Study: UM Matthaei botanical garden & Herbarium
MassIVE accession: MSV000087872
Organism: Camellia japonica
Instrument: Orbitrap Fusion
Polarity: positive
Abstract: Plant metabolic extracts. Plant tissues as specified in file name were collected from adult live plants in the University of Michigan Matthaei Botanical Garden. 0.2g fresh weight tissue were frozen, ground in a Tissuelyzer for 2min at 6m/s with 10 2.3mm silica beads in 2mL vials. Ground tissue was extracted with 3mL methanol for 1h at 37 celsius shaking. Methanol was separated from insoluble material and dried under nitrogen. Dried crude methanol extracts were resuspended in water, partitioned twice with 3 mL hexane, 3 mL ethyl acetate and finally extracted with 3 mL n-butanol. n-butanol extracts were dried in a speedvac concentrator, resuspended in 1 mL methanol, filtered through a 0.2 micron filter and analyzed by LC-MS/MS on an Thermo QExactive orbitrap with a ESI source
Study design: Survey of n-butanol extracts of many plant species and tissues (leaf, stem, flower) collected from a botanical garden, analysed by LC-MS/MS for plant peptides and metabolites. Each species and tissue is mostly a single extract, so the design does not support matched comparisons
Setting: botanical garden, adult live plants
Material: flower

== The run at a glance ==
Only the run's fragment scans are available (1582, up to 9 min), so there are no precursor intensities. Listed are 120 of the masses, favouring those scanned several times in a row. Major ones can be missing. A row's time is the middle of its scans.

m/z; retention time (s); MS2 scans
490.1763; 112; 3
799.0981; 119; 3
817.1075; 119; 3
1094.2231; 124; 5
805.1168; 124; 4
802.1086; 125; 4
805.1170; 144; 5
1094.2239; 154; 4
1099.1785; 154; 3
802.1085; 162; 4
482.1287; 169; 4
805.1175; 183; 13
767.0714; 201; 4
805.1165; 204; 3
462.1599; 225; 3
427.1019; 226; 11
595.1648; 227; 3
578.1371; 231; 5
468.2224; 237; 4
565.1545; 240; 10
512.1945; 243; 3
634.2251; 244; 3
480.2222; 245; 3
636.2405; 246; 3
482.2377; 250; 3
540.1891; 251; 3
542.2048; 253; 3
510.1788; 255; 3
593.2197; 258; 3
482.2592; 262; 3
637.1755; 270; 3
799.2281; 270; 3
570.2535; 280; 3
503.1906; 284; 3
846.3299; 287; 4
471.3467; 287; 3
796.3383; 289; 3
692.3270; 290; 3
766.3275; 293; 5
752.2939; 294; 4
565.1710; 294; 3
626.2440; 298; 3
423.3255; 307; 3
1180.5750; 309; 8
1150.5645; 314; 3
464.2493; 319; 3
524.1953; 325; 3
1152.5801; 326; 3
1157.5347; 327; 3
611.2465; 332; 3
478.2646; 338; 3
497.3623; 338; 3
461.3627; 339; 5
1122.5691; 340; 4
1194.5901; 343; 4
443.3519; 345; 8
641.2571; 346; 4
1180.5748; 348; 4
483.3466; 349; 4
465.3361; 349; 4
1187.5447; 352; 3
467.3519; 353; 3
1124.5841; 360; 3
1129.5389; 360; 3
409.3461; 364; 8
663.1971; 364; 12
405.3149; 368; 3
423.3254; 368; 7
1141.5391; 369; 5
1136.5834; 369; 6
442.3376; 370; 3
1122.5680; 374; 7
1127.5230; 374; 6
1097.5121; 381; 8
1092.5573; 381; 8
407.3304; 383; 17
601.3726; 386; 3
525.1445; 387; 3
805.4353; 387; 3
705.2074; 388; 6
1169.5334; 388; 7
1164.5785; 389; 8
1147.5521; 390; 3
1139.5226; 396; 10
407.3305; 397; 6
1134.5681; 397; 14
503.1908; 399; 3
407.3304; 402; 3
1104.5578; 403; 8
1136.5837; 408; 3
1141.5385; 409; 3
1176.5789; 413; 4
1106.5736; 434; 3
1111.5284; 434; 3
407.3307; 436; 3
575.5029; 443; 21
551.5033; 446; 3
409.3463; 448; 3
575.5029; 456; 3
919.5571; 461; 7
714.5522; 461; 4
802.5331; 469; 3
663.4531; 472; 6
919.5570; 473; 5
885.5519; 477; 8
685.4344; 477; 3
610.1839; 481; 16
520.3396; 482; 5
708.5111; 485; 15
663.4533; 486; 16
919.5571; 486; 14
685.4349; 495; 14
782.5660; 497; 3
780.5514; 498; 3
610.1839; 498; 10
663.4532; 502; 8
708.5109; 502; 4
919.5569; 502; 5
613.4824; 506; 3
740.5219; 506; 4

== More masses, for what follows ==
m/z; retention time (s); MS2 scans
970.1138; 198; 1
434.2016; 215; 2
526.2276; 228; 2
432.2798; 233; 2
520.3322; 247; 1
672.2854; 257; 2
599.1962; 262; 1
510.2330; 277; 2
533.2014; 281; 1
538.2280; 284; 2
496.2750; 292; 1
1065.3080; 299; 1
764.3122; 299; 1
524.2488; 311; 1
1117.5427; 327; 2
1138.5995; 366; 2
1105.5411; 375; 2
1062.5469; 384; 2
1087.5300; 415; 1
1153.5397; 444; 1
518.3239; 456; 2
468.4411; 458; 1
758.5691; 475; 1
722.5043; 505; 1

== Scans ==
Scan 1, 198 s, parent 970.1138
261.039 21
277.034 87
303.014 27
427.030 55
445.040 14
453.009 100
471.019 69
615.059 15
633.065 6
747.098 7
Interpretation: Tentatively O=C(O)c1cc(O)c(O)c(O)c1Oc1cc2c(c(O)c1O)-c1c(cc(O)c(O)c1O)C(=O)OC1C(COC2=O)OC(O)C2OC(=O)c3cc(O)c(O)c(O)c3-c3c(cc(O)c(O)c3O)C(=O)OC21 or a related isomer (C41H28O27, [M+NH4]+). Estimated probability 0.53. Class: Tannins.
Assigned peaks: 747.098 = C39H23O16+ | 471.019 = C21H11O13+ | 445.040 = C20H13O12+ | 427.030 = C20H11O11+ | 277.034 = C13H9O7+ | 261.039 = C13H9O6+

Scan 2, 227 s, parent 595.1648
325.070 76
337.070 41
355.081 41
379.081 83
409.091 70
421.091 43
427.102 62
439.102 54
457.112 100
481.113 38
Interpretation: Putatively Vicenin 2 (C27H30O15, [M+H]+): C1(O)C(c2c(O)c(C3OC(CO)C(O)C(O)C3O)c(O)c3c(=O)cc(-c4ccc(O)cc4)oc23)OC(CO)C(O)C1O. Compound class: Flavonoids.
Assigned peaks: 481.113 = C25H21O10+ | 457.112 = C23H21O10+ | 427.102 = C22H19O9+ | 355.081 = C19H15O7+ | 337.070 = C19H13O6+ | 325.070 = C18H13O6+

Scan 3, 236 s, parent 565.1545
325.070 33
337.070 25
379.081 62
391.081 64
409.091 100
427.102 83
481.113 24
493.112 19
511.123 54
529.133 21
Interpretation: [M+H]+ of Isoschaftoside (C26H28O14); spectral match. O=c1cc(-c2ccc(O)cc2)oc2c(C3OC(CO)C(O)C(O)C3O)c(O)c(C3OCC(O)C(O)C3O)c(O)c12 The isomer Schaftoside (O=c1cc(-c2ccc(O)cc2)oc2c(C3OCC(O)C(O)C3O)c(O)c(C3OC(CO)C(O)C(O)C3O)c(O)c12) fits about as well. Class: Flavonoids.
Assigned peaks: 529.133 = C26H25O12+ (2 H2O lost) | 511.123 = C26H23O11+ (3 H2O lost) | 493.112 = C26H21O10+ | 481.113 = C25H21O10+ | 427.102 = C22H19O9+ | 337.070 = C19H13O6+ | 325.070 = C18H13O6+

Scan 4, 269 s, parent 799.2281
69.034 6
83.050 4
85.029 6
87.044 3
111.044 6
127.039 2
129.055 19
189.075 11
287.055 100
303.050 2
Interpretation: Tentatively CC(=O)OC1C(C)OC(OCC2OC(Oc3c(-c4ccc(O)cc4)oc4cc(O)cc(O)c4c3=O)C(OC3OC(CO)C(O)C(O)C3O)C(O)C2O)C(O)C1O or a related isomer (C35H42O21, [M+H]+). Estimated probability 0.53. Class: Flavonoids.
Chance of each structure for C35H42O21 [M+H]+: 0.08 CC(=O)OC1C(C)OC(OCC2OC(Oc3c(-c4ccc(O)cc4)oc4cc(O)cc(O)c4c3=O)C(OC3OC(CO)C(O)C(O)C3O)C(O)C2O)C(O)C1O | 0.05 CC(=O)OC1C(C)OC(OC2C(Oc3c(-c4ccc(O)cc4)oc4cc(OC5OC(CO)C(O)C(O)C5O)cc(O)c4c3=O)OC(CO)C(O)C2O)C(O)C1O (in silico) | 0.87 none of these
Assigned peaks: 287.055 = C15H11O6+ | 189.075 = C8H13O5+ | 129.055 = C6H9O3+ | 111.044 = C6H7O2+ | 85.029 = C4H5O2+ | 83.050 = C5H7O+ | 69.034 = C4H5O+

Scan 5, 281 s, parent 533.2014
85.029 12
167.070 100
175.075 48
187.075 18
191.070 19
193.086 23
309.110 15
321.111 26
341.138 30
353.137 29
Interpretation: Tentatively COc1cc(C2Oc3c(OC)cc(C=CCO)cc3C2COC2OC(CO)C(O)C(O)C2O)cc(OC)c1O or a related isomer (C27H34O12, [M+H-H2O]+). Estimated probability 0.52. Class: 2-arylbenzofuran flavonoids.
Assigned peaks: 341.138 = C20H21O5+ | 321.111 = C20H17O4+ | 193.086 = C11H13O3+ | 191.070 = C11H11O3+ | 187.075 = C12H11O2+ | 175.075 = C11H11O2+ | 167.070 = C9H11O3+ | 85.029 = C4H5O2+

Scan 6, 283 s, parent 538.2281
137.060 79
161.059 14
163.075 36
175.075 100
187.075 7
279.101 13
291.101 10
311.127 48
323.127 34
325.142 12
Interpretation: Tentatively COc1cc(C2Oc3c(OC)cc(C=CCO)cc3C2COC2OC(CO)C(O)C(O)C2O)ccc1O or a related isomer (C26H32O11, [M+NH4]+). Estimated probability 0.52. Class: 2-arylbenzofuran flavonoids.
Assigned peaks: 311.127 = C19H19O4+ | 291.101 = C19H15O3+ | 279.101 = C18H15O3+ | 187.075 = C12H11O2+ | 175.075 = C11H11O2+ | 163.075 = C10H11O2+ | 161.059 = C10H9O2+ | 137.060 = C8H9O2+

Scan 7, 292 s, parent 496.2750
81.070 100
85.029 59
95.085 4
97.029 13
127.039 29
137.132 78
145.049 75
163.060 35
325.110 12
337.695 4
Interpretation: Tentatively Jasminoside N, CC(C)=CCCC(C)=CCOC1OC(COC2OC(CO)C(O)C(O)C2O)C(O)C(O)C1O or a related isomer (C22H38O11, [M+NH4]+). Estimated probability 0.51. Class: Prenol lipids.
Chance of each structure for C22H38O11 [M+NH4]+: 0.12 Jasminoside N, CC(C)=CCCC(C)=CCOC1OC(COC2OC(CO)C(O)C(O)C2O)C(O)C(O)C1O | 0.09 C=CC(C)(CCC=C(C)C)OC1OC(CO)C(OC2OC(CO)C(O)C(O)C2O)C(O)C1O | 0.06 CC(C)=CCCC(C)=CCOC1OC(CO)C(OC2OC(CO)C(O)C(O)C2O)C(O)C1O | 0.03 C=CC(C)(CCC=C(C)C)OC1OC(COC2OC(CO)C(O)C(O)C2O)C(O)C(O)C1O (in silico) | 0.70 none of these
Assigned peaks: 163.060 = C6H11O5+ | 145.049 = C6H9O4+ | 137.132 = C10H17+ | 127.039 = C6H7O3+ | 97.029 = C5H5O2+ | 95.085 = C7H11+ | 85.029 = C4H5O2+ | 81.070 = C6H9+

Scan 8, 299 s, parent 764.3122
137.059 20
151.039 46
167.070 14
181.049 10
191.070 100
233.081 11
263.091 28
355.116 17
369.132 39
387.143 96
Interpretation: Tentatively COc1cc(C2OC(c3cc(OC)c(OC(CO)C(O)c4ccc(OC5OC(CO)C(O)C(O)C5O)c(OC)c4)c(OC)c3)C3COCC23)ccc1O or a related isomer (C37H46O16, [M+NH4]+). Estimated probability 0.52. Class: Lignan glycosides.
Assigned peaks: 387.143 = C21H23O7+ | 263.091 = C14H15O5+ | 233.081 = C13H13O4+ | 191.070 = C11H11O3+ | 181.049 = C9H9O4+ | 167.070 = C9H11O3+ | 151.039 = C8H7O3+ | 137.059 = C8H9O2+

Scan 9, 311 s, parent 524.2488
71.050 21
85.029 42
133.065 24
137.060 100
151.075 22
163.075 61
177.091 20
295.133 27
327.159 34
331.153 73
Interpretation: Likely Icariside E4, COc1cc(C2Oc3c(OC)cc(CCCO)cc3C2CO)ccc1OC1OC(C)C(O)C(O)C1O or a close isomer (C26H34O10, [M+NH4]+). Estimated probability 0.75. Class: 2-arylbenzofuran flavonoids.
Assigned peaks: 331.153 = C19H23O5+ | 327.159 = C20H23O4+ | 177.091 = C11H13O2+ | 163.075 = C10H11O2+ | 151.075 = C9H11O2+ | 137.060 = C8H9O2+ | 133.065 = C9H9O+ | 85.029 = C4H5O2+ | 71.050 = C4H7O+

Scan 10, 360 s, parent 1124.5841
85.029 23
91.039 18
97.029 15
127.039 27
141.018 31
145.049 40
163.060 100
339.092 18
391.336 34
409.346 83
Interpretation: Tentatively Camellioside E, CC1(C)CCC2(O)C(O)CC3(C)C(=CCC4C5(C)CCC(OC6OC(C(=O)O)C(O)C(OC7OC(CO)C(O)C(O)C7OC7OC(CO)C(O)C(O)C7O)C6OC6OC(CO)C(O)C(O)C6O)C(C)(C)C5CCC43C)C2C1 or a related isomer (C53H86O24, [M+NH4]+). Estimated probability 0.51. Class: Prenol lipids.
Chance of each structure for C53H86O24 [M+NH4]+: 0.08 Camellioside E, CC1(C)CCC2(O)C(O)CC3(C)C(=CCC4C5(C)CCC(OC6OC(C(=O)O)C(O)C(OC7OC(CO)C(O)C(O)C7OC7OC(CO)C(O)C(O)C7O)C6OC6OC(CO)C(O)C(O)C6O)C(C)(C)C5CCC43C)C2C1 | 0.05 CC1(C)CC2C3=CCC4C5(C)CCC(OC6OC(C(=O)O)C(O)C(O)C6OC6OC(CO)C(O)C(O)C6OC6OC(CO)C(O)C(O)C6O)C(C)(CO)C5CCC4(C)C3(C)CCC2(C)C(OC2OCC(O)C(O)C2O)C1O | 0.03 Soyasaponin A2, CC1(C)CC2C3=CCC4C5(C)CCC(OC6OC(C(=O)O)C(O)C(O)C6OC6OC(CO)C(O)C(O)C6O)C(C)(CO)C5CCC4(C)C3(C)CCC2(C)C(OC2OCC(O)C(OC3OC(CO)C(O)C(O)C3O)C2O)C1O | 0.84 none of these
Assigned peaks: 409.346 = C29H45O+ | 391.336 = C29H43+ | 339.092 = C12H19O11+ | 163.060 = C6H11O5+ | 145.049 = C6H9O4+ | 141.018 = C6H5O4+ | 127.039 = C6H7O3+ | 97.029 = C5H5O2+ | 91.039 = C3H7O3+ | 85.029 = C4H5O2+

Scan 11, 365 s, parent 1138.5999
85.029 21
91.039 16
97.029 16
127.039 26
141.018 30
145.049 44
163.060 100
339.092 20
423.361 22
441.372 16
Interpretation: Tentatively Camellioside D, CC1(C)CCC2(CO)C(O)CC3(C)C(=CCC4C5(C)CCC(OC6OC(C(=O)O)C(O)C(OC7OC(CO)C(O)C(O)C7OC7OC(CO)C(O)C(O)C7O)C6OC6OC(CO)C(O)C(O)C6O)C(C)(C)C5CCC43C)C2C1 or a related isomer (C54H88O24, [M+NH4]+). Estimated probability 0.52. Class: Prenol lipids.
Assigned peaks: 441.372 = C30H49O2+ | 423.361 = C30H47O+ | 339.092 = C12H19O11+ | 163.060 = C6H11O5+ | 145.049 = C6H9O4+ | 141.018 = C6H5O4+ | 127.039 = C6H7O3+ | 97.029 = C5H5O2+ | 91.039 = C3H7O3+ | 85.029 = C4H5O2+

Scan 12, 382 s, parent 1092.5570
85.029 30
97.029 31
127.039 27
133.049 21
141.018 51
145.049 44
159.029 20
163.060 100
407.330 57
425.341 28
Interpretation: Tentatively CC1(C)CCC2(O)C(=O)CC3(C)C(=CCC4C5(C)CCC(OC6OC(C(=O)O)C(O)C(OC7OC(CO)C(O)C(O)C7OC7OCC(O)C(O)C7O)C6OC6OC(CO)C(O)C(O)C6O)C(C)(C)C5CCC43C)C2C1 or a related isomer (C52H82O23, [M+NH4]+). Estimated probability 0.52.
Chance of each structure for C52H82O23 [M+NH4]+: 0.21 CC1(C)CCC2(O)C(=O)CC3(C)C(=CCC4C5(C)CCC(OC6OC(C(=O)O)C(O)C(OC7OC(CO)C(O)C(O)C7OC7OCC(O)C(O)C7O)C6OC6OC(CO)C(O)C(O)C6O)C(C)(C)C5CCC43C)C2C1 | 0.04 CC1(C)CCC2(O)C(=O)CC3(C)C(=CCC4C5(C)CCC(OC6OC(C(=O)O)C(O)C(OC7OC(CO)C(O)C(O)C7O)C6OC6OCC(O)C(O)C6OC6OC(CO)C(O)C(O)C6O)C(C)(C)C5CCC43C)C2C1 | 0.75 none of these
Assigned peaks: 425.341 = C29H45O2+ | 407.330 = C29H43O+ | 163.060 = C6H11O5+ | 159.029 = C6H7O5+ | 145.049 = C6H9O4+ | 141.018 = C6H5O4+ | 133.049 = C5H9O4+ | 127.039 = C6H7O3+ | 97.029 = C5H5O2+ | 85.029 = C4H5O2+

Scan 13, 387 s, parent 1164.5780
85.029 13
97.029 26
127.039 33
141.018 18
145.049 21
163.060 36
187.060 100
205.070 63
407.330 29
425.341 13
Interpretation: Tentatively Camellioside B, CC(=O)OC1C(CO)OC(OC2C(OC3CCC4(C)C(CCC5(C)C4CC=C4C6CC(C)(C)CCC6(O)C(=O)CC45C)C3(C)C)OC(C(=O)O)C(O)C2OC2OC(CO)C(O)C(O)C2OC2OC(CO)C(O)C(O)C2O)C(O)C1O or a related isomer (C55H86O25, [M+NH4]+). Estimated probability 0.53.
Chance of each structure for C55H86O25 [M+NH4]+: 0.15 Camellioside B, CC(=O)OC1C(CO)OC(OC2C(OC3CCC4(C)C(CCC5(C)C4CC=C4C6CC(C)(C)CCC6(O)C(=O)CC45C)C3(C)C)OC(C(=O)O)C(O)C2OC2OC(CO)C(O)C(O)C2OC2OC(CO)C(O)C(O)C2O)C(O)C1O | 0.05 CC(=O)OCC1OC(OC2C(OC3CCC4(C)C(CCC5(C)C4CC=C4C6CC(C)(C)CCC6(O)C(=O)CC45C)C3(C)C)OC(C(=O)O)C(O)C2OC2OC(CO)C(O)C(O)C2OC2OC(CO)C(O)C(O)C2O)C(O)C(O)C1O (in silico) | 0.80 none of these
Assigned peaks: 425.341 = C29H45O2+ | 407.330 = C29H43O+ | 205.070 = C8H13O6+ | 187.060 = C8H11O5+ | 163.060 = C6H11O5+ | 145.049 = C6H9O4+ | 141.018 = C6H5O4+ | 127.039 = C6H7O3+ | 97.029 = C5H5O2+ | 85.029 = C4H5O2+

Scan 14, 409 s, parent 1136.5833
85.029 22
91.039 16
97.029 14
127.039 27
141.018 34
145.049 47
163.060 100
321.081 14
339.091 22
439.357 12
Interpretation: Tentatively Calendulaglycoside A, CC1(C)CCC2(C(=O)OC3OC(CO)C(O)C(O)C3O)CCC3(C)C(=CCC4C5(C)CCC(OC6OC(C(=O)O)C(O)C(OC7OC(CO)C(O)C(O)C7O)C6OC6OC(CO)C(O)C(O)C6O)C(C)(C)C5CCC43C)C2C1 or a related isomer (C54H86O24, [M+NH4]+). Estimated probability 0.52. Class: Prenol lipids.
Chance of each structure for C54H86O24 [M+NH4]+: 0.10 Calendulaglycoside A, CC1(C)CCC2(C(=O)OC3OC(CO)C(O)C(O)C3O)CCC3(C)C(=CCC4C5(C)CCC(OC6OC(C(=O)O)C(O)C(OC7OC(CO)C(O)C(O)C7O)C6OC6OC(CO)C(O)C(O)C6O)C(C)(C)C5CCC43C)C2C1 | 0.10 CC1(C)CCC2(C(=O)OC3OC(CO)C(O)C(O)C3O)CCC3(C)C(=CCC4C5(C)CCC(OC6OC(C(=O)O)C(OC7OC(CO)C(O)C(O)C7O)C(OC7OC(CO)C(O)C(O)C7O)C6O)C(C)(C)C5CCC43C)C2C1 | 0.10 CC1(C)CCC2(CO)C(=O)CC3(C)C(=CCC4C5(C)CCC(OC6OC(C(=O)O)C(O)C(OC7OC(CO)C(O)C(O)C7OC7OC(CO)C(O)C(O)C7O)C6OC6OC(CO)C(O)C(O)C6O)C(C)(C)C5CCC43C)C2C1 | 0.10 Sandrosaponin IX, CC1(C)CCC2(C(=O)OC3OC(CO)C(O)C(O)C3O)CCC3(C)C(=CCC4C5(C)CCC(OC6OC(C(=O)O)C(O)C(O)C6OC6OC(CO)C(O)C(O)C6OC6OC(CO)C(O)C(O)C6O)C(C)(C)C5CCC43C)C2C1 | 0.60 none of these
Assigned peaks: 439.357 = C30H47O2+ | 321.081 = C12H17O10+ | 163.060 = C6H11O5+ | 145.049 = C6H9O4+ | 141.018 = C6H5O4+ | 127.039 = C6H7O3+ | 97.029 = C5H5O2+ | 91.039 = C3H7O3+ | 85.029 = C4H5O2+

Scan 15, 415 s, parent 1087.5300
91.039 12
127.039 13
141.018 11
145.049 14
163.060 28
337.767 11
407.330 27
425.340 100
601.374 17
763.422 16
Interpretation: Tentatively CC1(C)CCC2=C(C1)C1=CCC3C4(C)CCC(OC5OC(C(=O)O)C(O)C(OC6OC(CO)C(O)C(O)C6OC6OC(CO)C(O)C(O)C6O)C5OC5OC(CO)C(O)C(O)C5O)C(C)(C)C4CCC3(C)C1(C)CC2=O or a related isomer (C53H82O23, [M+H]+). Estimated probability 0.52.
Chance of each structure: 0.21 CC1(C)CCC2=C(C1)C1=CCC3C4(C)CCC(OC5OC(C(=O)O)C(O)C(OC6OC(CO)C(O)C(O)C6OC6OC(CO)C(O)C(O)C6O)C5OC5OC(CO)C(O)C(O)C5O)C(C)(C)C4CCC3(C)C1(C)CC2=O as [M+H]+ | 0.07 Camellidin II, CC1(C)CCC2C(=O)CC3(C)C(=CCC4C5(C)CCC(OC6OC(C(=O)O)C(O)C(OC7OC(CO)C(O)C(O)C7OC7OC(CO)C(O)C(O)C7O)C6OC6OC(CO)C(O)C(O)C6O)C(C)(C)C5CCC43C)C2(O)C1 as [M+H-H2O]+ | 0.03 Camellioside a, CC1(C)CCC2(O)C(=O)CC3(C)C(=CCC4C5(C)CCC(OC6OC(C(=O)O)C(O)C(OC7OC(CO)C(O)C(O)C7OC7OC(CO)C(O)C(O)C7O)C6OC6OC(CO)C(O)C(O)C6O)C(C)(C)C5CCC43C)C2C1 as [M+H-H2O]+ | 0.69 none of these
Assigned peaks: 601.374 = C35H53O8+ | 425.340 = C29H45O2+ | 407.330 = C29H43O+ | 163.060 = C6H11O5+ | 145.049 = C6H9O4+ | 141.018 = C6H5O4+ | 127.039 = C6H7O3+ | 91.039 = C3H7O3+

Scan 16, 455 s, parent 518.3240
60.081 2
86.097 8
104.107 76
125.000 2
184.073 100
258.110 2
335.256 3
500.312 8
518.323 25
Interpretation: [M+H]+ of LPC 18:3, C26H48NO7P (rule-based lipid annotation).
Assigned peaks: 518.323 = precursor | 500.312 = C26H47NO6P+ (H2O lost) | 184.073 = C5H15NO4P+ | 104.107 = C5H14NO+ | 86.097 = C5H12N+

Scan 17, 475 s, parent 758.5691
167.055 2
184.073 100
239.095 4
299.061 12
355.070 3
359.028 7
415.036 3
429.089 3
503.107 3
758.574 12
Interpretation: [M+H]+ of PC 34:2, C42H80NO8P (rule-based lipid annotation).
Assigned peaks: 758.574 = precursor | 184.073 = C5H15NO4P+

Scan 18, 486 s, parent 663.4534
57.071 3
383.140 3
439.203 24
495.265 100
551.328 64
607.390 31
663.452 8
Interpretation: Level 2: Tris(2,4-di-tert-butylphenyl)phosphate | C42H63O4P | [M+H]+ | CC(C)(C)c1cc(C(C)(C)C)ccc1OP(=O)(Oc1ccc(C(C)(C)C)cc1C(C)(C)C)Oc1ccc(C(C)(C)C)cc1C(C)(C)C. Class: Organic acids and derivatives > Organic phosphoric acids and derivatives.
Assigned peaks: 663.452 = precursor | 607.390 = C38H56O4P+ (C4H8 lost) | 551.328 = C34H48O4P+ | 495.265 = C30H40O4P+ | 439.203 = C26H32O4P+ | 383.140 = C22H24O4P+

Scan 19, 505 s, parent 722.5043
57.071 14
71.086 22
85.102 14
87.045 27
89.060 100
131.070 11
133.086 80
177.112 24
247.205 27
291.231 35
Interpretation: Tentatively CCCCCCCCCc1ccc(OCCOCCOCCOCCOCCOCCOCCOCCOCCOCCOCCO)cc1 or a related isomer (C37H68O12, [M+NH4]+). Estimated probability 0.52. Class: Phenol ethers.
Chance of each structure for C37H68O12 [M+NH4]+: 0.37 CCCCCCCCCc1ccc(OCCOCCOCCOCCOCCOCCOCCOCCOCCOCCOCCO)cc1 | 0.11 CCCCCCC(C)(C)c1ccc(OCCOCCOCCOCCOCCOCCOCCOCCOCCOCCOCCO)cc1 | 0.06 CCC(C)CCC(CC)c1ccc(OCCOCCOCCOCCOCCOCCOCCOCCOCCOCCOCCO)cc1 | 0.46 none of these
Assigned peaks: 291.231 = C19H31O2+ | 247.205 = C17H27O+ | 177.112 = C8H17O4+ | 133.086 = C6H13O3+ | 131.070 = C6H11O3+ | 89.060 = C4H9O2+ | 87.045 = C4H7O2+ | 85.102 = C6H13+ | 71.086 = C5H11+ | 57.071 = C4H9+

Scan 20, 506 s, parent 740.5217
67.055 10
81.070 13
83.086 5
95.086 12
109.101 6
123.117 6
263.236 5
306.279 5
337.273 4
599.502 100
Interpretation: Level 3: PE 36:4 | C41H74NO8P | [M+H]+.
Assigned peaks: 599.502 = C39H67O4+ | 306.279 = C20H36NO+ | 263.236 = C18H31O+ | 123.117 = C9H15+ | 109.101 = C8H13+ | 95.086 = C7H11+ | 83.086 = C6H11+ | 81.070 = C6H9+ | 67.055 = C5H7+

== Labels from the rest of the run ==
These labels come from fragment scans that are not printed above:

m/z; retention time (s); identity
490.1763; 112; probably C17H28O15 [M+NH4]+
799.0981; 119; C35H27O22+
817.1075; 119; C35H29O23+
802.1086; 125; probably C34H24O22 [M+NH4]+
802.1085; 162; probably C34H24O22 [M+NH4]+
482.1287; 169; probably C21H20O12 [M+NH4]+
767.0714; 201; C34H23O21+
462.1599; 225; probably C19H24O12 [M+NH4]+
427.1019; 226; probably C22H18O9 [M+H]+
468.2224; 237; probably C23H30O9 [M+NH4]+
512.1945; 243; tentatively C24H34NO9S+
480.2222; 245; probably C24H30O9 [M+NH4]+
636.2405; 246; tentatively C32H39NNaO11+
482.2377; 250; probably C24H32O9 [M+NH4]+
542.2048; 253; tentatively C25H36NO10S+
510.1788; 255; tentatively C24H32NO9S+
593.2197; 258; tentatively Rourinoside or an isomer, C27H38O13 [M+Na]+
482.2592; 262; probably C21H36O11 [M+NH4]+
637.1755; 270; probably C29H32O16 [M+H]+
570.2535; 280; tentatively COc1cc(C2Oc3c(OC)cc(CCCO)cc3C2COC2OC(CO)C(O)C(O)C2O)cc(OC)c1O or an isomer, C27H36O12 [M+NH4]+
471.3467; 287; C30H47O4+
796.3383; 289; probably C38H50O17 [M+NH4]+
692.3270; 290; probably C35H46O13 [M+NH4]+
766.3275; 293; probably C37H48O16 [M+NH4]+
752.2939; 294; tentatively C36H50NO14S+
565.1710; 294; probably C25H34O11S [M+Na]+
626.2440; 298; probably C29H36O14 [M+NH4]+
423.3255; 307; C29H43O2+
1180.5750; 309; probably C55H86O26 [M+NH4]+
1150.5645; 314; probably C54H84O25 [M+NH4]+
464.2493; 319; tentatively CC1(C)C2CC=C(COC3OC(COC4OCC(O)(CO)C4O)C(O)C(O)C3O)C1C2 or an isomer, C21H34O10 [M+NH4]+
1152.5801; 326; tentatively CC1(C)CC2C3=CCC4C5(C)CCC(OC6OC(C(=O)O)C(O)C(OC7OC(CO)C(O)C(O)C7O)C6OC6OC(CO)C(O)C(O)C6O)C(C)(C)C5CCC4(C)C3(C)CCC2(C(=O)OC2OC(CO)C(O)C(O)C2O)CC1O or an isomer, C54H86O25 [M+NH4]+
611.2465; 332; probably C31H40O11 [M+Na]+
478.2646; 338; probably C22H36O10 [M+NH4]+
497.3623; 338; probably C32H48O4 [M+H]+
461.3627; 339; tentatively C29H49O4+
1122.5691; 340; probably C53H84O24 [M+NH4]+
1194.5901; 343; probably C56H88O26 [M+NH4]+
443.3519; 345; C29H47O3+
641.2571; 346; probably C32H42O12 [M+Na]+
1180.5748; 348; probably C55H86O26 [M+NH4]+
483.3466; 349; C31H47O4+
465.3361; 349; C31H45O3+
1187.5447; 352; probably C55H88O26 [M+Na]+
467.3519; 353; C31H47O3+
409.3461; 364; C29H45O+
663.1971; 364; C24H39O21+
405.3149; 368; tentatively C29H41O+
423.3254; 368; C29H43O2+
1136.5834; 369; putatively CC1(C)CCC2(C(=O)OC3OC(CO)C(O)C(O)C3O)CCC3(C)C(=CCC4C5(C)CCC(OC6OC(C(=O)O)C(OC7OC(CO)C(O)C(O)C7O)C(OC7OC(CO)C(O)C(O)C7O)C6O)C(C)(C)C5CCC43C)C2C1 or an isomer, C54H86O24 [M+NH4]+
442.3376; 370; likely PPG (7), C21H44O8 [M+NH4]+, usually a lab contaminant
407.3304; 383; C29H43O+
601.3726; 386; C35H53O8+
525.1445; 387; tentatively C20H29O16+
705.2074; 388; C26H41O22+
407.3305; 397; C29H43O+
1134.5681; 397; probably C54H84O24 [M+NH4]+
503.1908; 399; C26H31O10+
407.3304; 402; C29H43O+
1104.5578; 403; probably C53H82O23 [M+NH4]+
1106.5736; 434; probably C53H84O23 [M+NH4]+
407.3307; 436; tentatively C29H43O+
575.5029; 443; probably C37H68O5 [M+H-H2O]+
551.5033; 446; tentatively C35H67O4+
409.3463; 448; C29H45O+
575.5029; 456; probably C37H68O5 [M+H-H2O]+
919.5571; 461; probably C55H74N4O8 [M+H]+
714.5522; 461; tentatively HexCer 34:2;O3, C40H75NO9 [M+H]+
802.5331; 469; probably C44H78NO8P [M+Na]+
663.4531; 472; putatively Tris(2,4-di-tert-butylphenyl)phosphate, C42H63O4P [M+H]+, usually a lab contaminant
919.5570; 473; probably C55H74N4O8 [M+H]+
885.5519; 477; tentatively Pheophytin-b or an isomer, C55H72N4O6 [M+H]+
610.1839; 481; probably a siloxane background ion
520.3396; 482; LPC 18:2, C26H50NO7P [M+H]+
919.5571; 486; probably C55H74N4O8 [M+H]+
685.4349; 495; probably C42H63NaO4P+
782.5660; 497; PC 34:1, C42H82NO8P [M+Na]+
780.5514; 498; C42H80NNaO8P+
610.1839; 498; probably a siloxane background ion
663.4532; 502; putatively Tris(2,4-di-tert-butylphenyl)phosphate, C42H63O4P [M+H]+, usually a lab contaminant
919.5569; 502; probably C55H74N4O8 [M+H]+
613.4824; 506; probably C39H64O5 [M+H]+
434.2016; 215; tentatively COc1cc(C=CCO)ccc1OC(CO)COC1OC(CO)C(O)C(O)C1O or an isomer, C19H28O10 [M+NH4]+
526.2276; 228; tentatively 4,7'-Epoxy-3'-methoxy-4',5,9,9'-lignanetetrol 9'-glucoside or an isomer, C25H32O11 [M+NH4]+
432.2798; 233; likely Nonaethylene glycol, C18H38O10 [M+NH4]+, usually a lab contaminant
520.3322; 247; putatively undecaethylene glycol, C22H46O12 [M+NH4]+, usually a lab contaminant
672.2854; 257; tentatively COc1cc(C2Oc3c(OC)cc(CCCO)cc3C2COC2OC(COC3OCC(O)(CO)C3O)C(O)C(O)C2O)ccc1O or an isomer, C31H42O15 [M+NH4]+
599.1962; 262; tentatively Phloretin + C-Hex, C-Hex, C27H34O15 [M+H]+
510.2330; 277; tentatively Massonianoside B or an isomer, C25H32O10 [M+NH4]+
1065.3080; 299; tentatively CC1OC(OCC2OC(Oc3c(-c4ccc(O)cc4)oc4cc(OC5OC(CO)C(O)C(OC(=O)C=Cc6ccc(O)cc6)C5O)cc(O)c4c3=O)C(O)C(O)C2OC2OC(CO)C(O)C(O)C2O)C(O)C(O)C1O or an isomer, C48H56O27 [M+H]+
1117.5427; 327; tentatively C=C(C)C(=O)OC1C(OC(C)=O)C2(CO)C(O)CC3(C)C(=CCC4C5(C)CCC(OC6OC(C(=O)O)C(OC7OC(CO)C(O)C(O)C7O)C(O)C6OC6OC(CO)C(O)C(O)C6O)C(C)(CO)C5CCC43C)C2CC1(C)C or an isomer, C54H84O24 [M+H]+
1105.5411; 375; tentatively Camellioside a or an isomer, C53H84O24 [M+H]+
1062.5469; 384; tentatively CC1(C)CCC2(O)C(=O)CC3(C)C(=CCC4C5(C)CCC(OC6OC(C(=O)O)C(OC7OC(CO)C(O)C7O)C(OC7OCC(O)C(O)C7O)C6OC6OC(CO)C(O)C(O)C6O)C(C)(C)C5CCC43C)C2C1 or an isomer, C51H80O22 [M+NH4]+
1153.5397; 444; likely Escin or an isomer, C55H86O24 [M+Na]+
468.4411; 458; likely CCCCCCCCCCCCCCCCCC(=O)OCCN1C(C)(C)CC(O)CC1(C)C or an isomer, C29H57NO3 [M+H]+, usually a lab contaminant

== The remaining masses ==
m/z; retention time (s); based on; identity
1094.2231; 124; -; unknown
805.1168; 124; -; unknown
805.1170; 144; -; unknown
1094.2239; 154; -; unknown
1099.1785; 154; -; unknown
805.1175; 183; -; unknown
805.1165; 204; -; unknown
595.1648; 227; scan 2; putatively Vicenin 2, C27H30O15 [M+H]+
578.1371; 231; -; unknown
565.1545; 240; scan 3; putatively Isoschaftoside or an isomer, C26H28O14 [M+H]+
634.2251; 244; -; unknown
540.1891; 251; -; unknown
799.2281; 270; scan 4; tentatively CC(=O)OC1C(C)OC(OCC2OC(Oc3c(-c4ccc(O)cc4)oc4cc(O)cc(O)c4c3=O)C(OC3OC(CO)C(O)C(O)C3O)C(O)C2O)C(O)C1O or an isomer, C35H42O21 [M+H]+
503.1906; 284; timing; probably [M+H-H2O]+ of the molecule that gives 538.2280 (C26H32O11)
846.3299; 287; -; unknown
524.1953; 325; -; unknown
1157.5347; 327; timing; probably [M+Na]+ of the molecule that gives 1152.5801 (C54H86O25)
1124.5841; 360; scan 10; tentatively Camellioside E or an isomer, C53H86O24 [M+NH4]+
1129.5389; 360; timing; probably [M+Na]+ of the molecule that gives 1124.5841 (tentatively Camellioside E or an isomer)
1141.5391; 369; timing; probably [M+Na]+ of the molecule that gives 1136.5834 (C54H86O24)
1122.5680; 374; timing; probably [M+NH4]+ of the molecule that gives 1105.5411 (tentatively Camellioside a or an isomer)
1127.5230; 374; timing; probably [M+Na]+ of the molecule that gives 1105.5411 (tentatively Camellioside a or an isomer)
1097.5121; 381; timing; probably [M+Na]+ of the molecule that gives 1092.5573 (C52H82O23)
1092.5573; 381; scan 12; tentatively CC1(C)CCC2(O)C(=O)CC3(C)C(=CCC4C5(C)CCC(OC6OC(C(=O)O)C(O)C(OC7OC(CO)C(O)C(O)C7OC7OCC(O)C(O)C7O)C6OC6OC(CO)C(O)C(O)C6O)C(C)(C)C5CCC43C)C2C1 or an isomer, C52H82O23 [M+NH4]+
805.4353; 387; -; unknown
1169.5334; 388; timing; probably [M+Na]+ of the molecule that gives 1164.5785 (tentatively Camellioside B or an isomer)
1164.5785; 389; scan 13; tentatively Camellioside B or an isomer, C55H86O25 [M+NH4]+
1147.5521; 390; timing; probably [M+H]+ of the molecule that gives 1164.5785 (tentatively Camellioside B or an isomer)
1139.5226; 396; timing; probably [M+Na]+ of the molecule that gives 1134.5681 (C54H84O24)
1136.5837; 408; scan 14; tentatively Calendulaglycoside A or an isomer, C54H86O24 [M+NH4]+
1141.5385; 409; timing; probably [M+Na]+ of the molecule that gives 1136.5837 (tentatively Calendulaglycoside A or an isomer)
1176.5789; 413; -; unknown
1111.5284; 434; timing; probably [M+Na]+ of the molecule that gives 1106.5736 (C53H84O23)
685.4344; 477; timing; probably [M+Na]+ of the molecule that gives 663.4531 (putatively Tris(2,4-di-tert-butylphenyl)phosphate), usually a lab contaminant
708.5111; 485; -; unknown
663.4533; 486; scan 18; putatively Tris(2,4-di-tert-butylphenyl)phosphate, C42H63O4P [M+H]+, usually a lab contaminant
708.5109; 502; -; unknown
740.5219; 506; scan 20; PE 36:4, C41H74NO8P [M+H]+
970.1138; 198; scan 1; tentatively O=C(O)c1cc(O)c(O)c(O)c1Oc1cc2c(c(O)c1O)-c1c(cc(O)c(O)c1O)C(=O)OC1C(COC2=O)OC(O)C2OC(=O)c3cc(O)c(O)c(O)c3-c3c(cc(O)c(O)c3O)C(=O)OC21 or an isomer, C41H28O27 [M+NH4]+
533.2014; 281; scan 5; tentatively COc1cc(C2Oc3c(OC)cc(C=CCO)cc3C2COC2OC(CO)C(O)C(O)C2O)cc(OC)c1O or an isomer, C27H34O12 [M+H-H2O]+
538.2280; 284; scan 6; tentatively COc1cc(C2Oc3c(OC)cc(C=CCO)cc3C2COC2OC(CO)C(O)C(O)C2O)ccc1O or an isomer, C26H32O11 [M+NH4]+
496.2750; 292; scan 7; tentatively Jasminoside N or an isomer, C22H38O11 [M+NH4]+
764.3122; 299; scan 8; tentatively COc1cc(C2OC(c3cc(OC)c(OC(CO)C(O)c4ccc(OC5OC(CO)C(O)C(O)C5O)c(OC)c4)c(OC)c3)C3COCC23)ccc1O or an isomer, C37H46O16 [M+NH4]+
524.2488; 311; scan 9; likely Icariside E4 or an isomer, C26H34O10 [M+NH4]+
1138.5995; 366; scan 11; tentatively Camellioside D or an isomer, C54H88O24 [M+NH4]+
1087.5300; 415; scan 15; tentatively CC1(C)CCC2=C(C1)C1=CCC3C4(C)CCC(OC5OC(C(=O)O)C(O)C(OC6OC(CO)C(O)C(O)C6OC6OC(CO)C(O)C(O)C6O)C5OC5OC(CO)C(O)C(O)C5O)C(C)(C)C4CCC3(C)C1(C)CC2=O or an isomer, C53H82O23 [M+H]+
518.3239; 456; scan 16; LPC 18:3, C26H48NO7P [M+H]+
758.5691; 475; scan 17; PC 34:2, C42H80NO8P [M+H]+
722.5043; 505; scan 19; tentatively CCCCCCCCCc1ccc(OCCOCCOCCOCCOCCOCCOCCOCCOCCOCCOCCO)cc1 or an isomer, C37H68O12 [M+NH4]+, usually a lab contaminant

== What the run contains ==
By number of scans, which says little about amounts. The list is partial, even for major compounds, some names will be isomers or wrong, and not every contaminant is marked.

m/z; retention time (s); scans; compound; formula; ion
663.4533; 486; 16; putatively Tris(2,4-di-tert-butylphenyl)phosphate, usually a lab contaminant; C42H63O4P; [M+H]+
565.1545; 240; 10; putatively Isoschaftoside or an isomer; C26H28O14; [M+H]+
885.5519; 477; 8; tentatively Pheophytin-b or an isomer; C55H72N4O6; [M+H]+
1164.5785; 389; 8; tentatively Camellioside B or an isomer; C55H86O25; [M+NH4]+
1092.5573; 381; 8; tentatively CC1(C)CCC2(O)C(=O)CC3(C)C(=CCC4C5(C)CCC(OC6OC(C(=O)O)C(O)C(OC7OC(CO)C(O)C(O)C7OC7OCC(O)C(O)C7O)C6OC6OC(CO)C(O)C(O)C6O)C(C)(C)C5CCC43C)C2C1 or an isomer; C52H82O23; [M+NH4]+
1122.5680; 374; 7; tentatively Camellioside a or an isomer; C53H84O24; probably [M+NH4]+
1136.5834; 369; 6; putatively CC1(C)CCC2(C(=O)OC3OC(CO)C(O)C(O)C3O)CCC3(C)C(=CCC4C5(C)CCC(OC6OC(C(=O)O)C(OC7OC(CO)C(O)C(O)C7O)C(OC7OC(CO)C(O)C(O)C7O)C6O)C(C)(C)C5CCC43C)C2C1 or an isomer; C54H86O24; [M+NH4]+
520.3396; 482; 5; LPC 18:2; C26H50NO7P; [M+H]+
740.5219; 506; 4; PE 36:4; C41H74NO8P; [M+H]+
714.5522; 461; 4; tentatively HexCer 34:2;O3; C40H75NO9; [M+H]+
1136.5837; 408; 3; tentatively Calendulaglycoside A or an isomer; C54H86O24; [M+NH4]+
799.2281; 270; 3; tentatively CC(=O)OC1C(C)OC(OCC2OC(Oc3c(-c4ccc(O)cc4)oc4cc(O)cc(O)c4c3=O)C(OC3OC(CO)C(O)C(O)C3O)C(O)C2O)C(O)C1O or an isomer; C35H42O21; [M+H]+
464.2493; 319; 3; tentatively CC1(C)C2CC=C(COC3OC(COC4OCC(O)(CO)C4O)C(O)C(O)C3O)C1C2 or an isomer; C21H34O10; [M+NH4]+
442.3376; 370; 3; likely PPG (7), usually a lab contaminant; C21H44O8; [M+NH4]+
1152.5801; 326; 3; tentatively CC1(C)CC2C3=CCC4C5(C)CCC(OC6OC(C(=O)O)C(O)C(OC7OC(CO)C(O)C(O)C7O)C6OC6OC(CO)C(O)C(O)C6O)C(C)(C)C5CCC4(C)C3(C)CCC2(C(=O)OC2OC(CO)C(O)C(O)C2O)CC1O or an isomer; C54H86O25; [M+NH4]+
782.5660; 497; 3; PC 34:1; C42H82NO8P; [M+Na]+
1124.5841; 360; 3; tentatively Camellioside E or an isomer; C53H86O24; [M+NH4]+
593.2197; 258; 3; tentatively Rourinoside or an isomer; C27H38O13; [M+Na]+
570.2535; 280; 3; tentatively COc1cc(C2Oc3c(OC)cc(CCCO)cc3C2COC2OC(CO)C(O)C(O)C2O)cc(OC)c1O or an isomer; C27H36O12; [M+NH4]+
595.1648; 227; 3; putatively Vicenin 2; C27H30O15; [M+H]+
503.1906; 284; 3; tentatively COc1cc(C2Oc3c(OC)cc(C=CCO)cc3C2COC2OC(CO)C(O)C(O)C2O)ccc1O or an isomer; C26H32O11; probably [M+H-H2O]+
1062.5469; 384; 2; tentatively CC1(C)CCC2(O)C(=O)CC3(C)C(=CCC4C5(C)CCC(OC6OC(C(=O)O)C(OC7OC(CO)C(O)C7O)C(OC7OCC(O)C(O)C7O)C6OC6OC(CO)C(O)C(O)C6O)C(C)(C)C5CCC43C)C2C1 or an isomer; C51H80O22; [M+NH4]+
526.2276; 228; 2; tentatively 4,7'-Epoxy-3'-methoxy-4',5,9,9'-lignanetetrol 9'-glucoside or an isomer; C25H32O11; [M+NH4]+
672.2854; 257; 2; tentatively COc1cc(C2Oc3c(OC)cc(CCCO)cc3C2COC2OC(COC3OCC(O)(CO)C3O)C(O)C(O)C2O)ccc1O or an isomer; C31H42O15; [M+NH4]+
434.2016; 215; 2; tentatively COc1cc(C=CCO)ccc1OC(CO)COC1OC(CO)C(O)C(O)C1O or an isomer; C19H28O10; [M+NH4]+
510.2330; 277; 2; tentatively Massonianoside B or an isomer; C25H32O10; [M+NH4]+
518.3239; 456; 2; LPC 18:3; C26H48NO7P; [M+H]+
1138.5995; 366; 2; tentatively Camellioside D or an isomer; C54H88O24; [M+NH4]+
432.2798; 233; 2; likely Nonaethylene glycol, usually a lab contaminant; C18H38O10; [M+NH4]+
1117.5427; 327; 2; tentatively C=C(C)C(=O)OC1C(OC(C)=O)C2(CO)C(O)CC3(C)C(=CCC4C5(C)CCC(OC6OC(C(=O)O)C(OC7OC(CO)C(O)C(O)C7O)C(O)C6OC6OC(CO)C(O)C(O)C6O)C(C)(CO)C5CCC43C)C2CC1(C)C or an isomer; C54H84O24; [M+H]+
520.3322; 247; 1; putatively undecaethylene glycol, usually a lab contaminant; C22H46O12; [M+NH4]+
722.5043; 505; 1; tentatively CCCCCCCCCc1ccc(OCCOCCOCCOCCOCCOCCOCCOCCOCCOCCOCCO)cc1 or an isomer, usually a lab contaminant; C37H68O12; [M+NH4]+
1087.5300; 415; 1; tentatively CC1(C)CCC2=C(C1)C1=CCC3C4(C)CCC(OC5OC(C(=O)O)C(O)C(OC6OC(CO)C(O)C(O)C6OC6OC(CO)C(O)C(O)C6O)C5OC5OC(CO)C(O)C(O)C5O)C(C)(C)C4CCC3(C)C1(C)CC2=O or an isomer; C53H82O23; [M+H]+
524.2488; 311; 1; likely Icariside E4 or an isomer; C26H34O10; [M+NH4]+
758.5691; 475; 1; PC 34:2; C42H80NO8P; [M+H]+
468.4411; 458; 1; likely CCCCCCCCCCCCCCCCCC(=O)OCCN1C(C)(C)CC(O)CC1(C)C or an isomer, usually a lab contaminant; C29H57NO3; [M+H]+
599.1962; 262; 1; tentatively Phloretin + C-Hex, C-Hex; C27H34O15; [M+H]+
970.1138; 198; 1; tentatively O=C(O)c1cc(O)c(O)c(O)c1Oc1cc2c(c(O)c1O)-c1c(cc(O)c(O)c1O)C(=O)OC1C(COC2=O)OC(O)C2OC(=O)c3cc(O)c(O)c(O)c3-c3c(cc(O)c(O)c3O)C(=O)OC21 or an isomer; C41H28O27; [M+NH4]+
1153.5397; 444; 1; likely Escin or an isomer; C55H86O24; [M+Na]+
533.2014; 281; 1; tentatively COc1cc(C2Oc3c(OC)cc(C=CCO)cc3C2COC2OC(CO)C(O)C(O)C2O)cc(OC)c1O or an isomer; C27H34O12; [M+H-H2O]+
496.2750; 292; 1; tentatively Jasminoside N or an isomer; C22H38O11; [M+NH4]+
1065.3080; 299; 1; tentatively CC1OC(OCC2OC(Oc3c(-c4ccc(O)cc4)oc4cc(OC5OC(CO)C(O)C(OC(=O)C=Cc6ccc(O)cc6)C5O)cc(O)c4c3=O)C(O)C(O)C2OC2OC(CO)C(O)C(O)C2O)C(O)C(O)C1O or an isomer; C48H56O27; [M+H]+
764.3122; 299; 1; tentatively COc1cc(C2OC(c3cc(OC)c(OC(CO)C(O)c4ccc(OC5OC(CO)C(O)C(O)C5O)c(OC)c4)c(OC)c3)C3COCC23)ccc1O or an isomer; C37H46O16; [M+NH4]+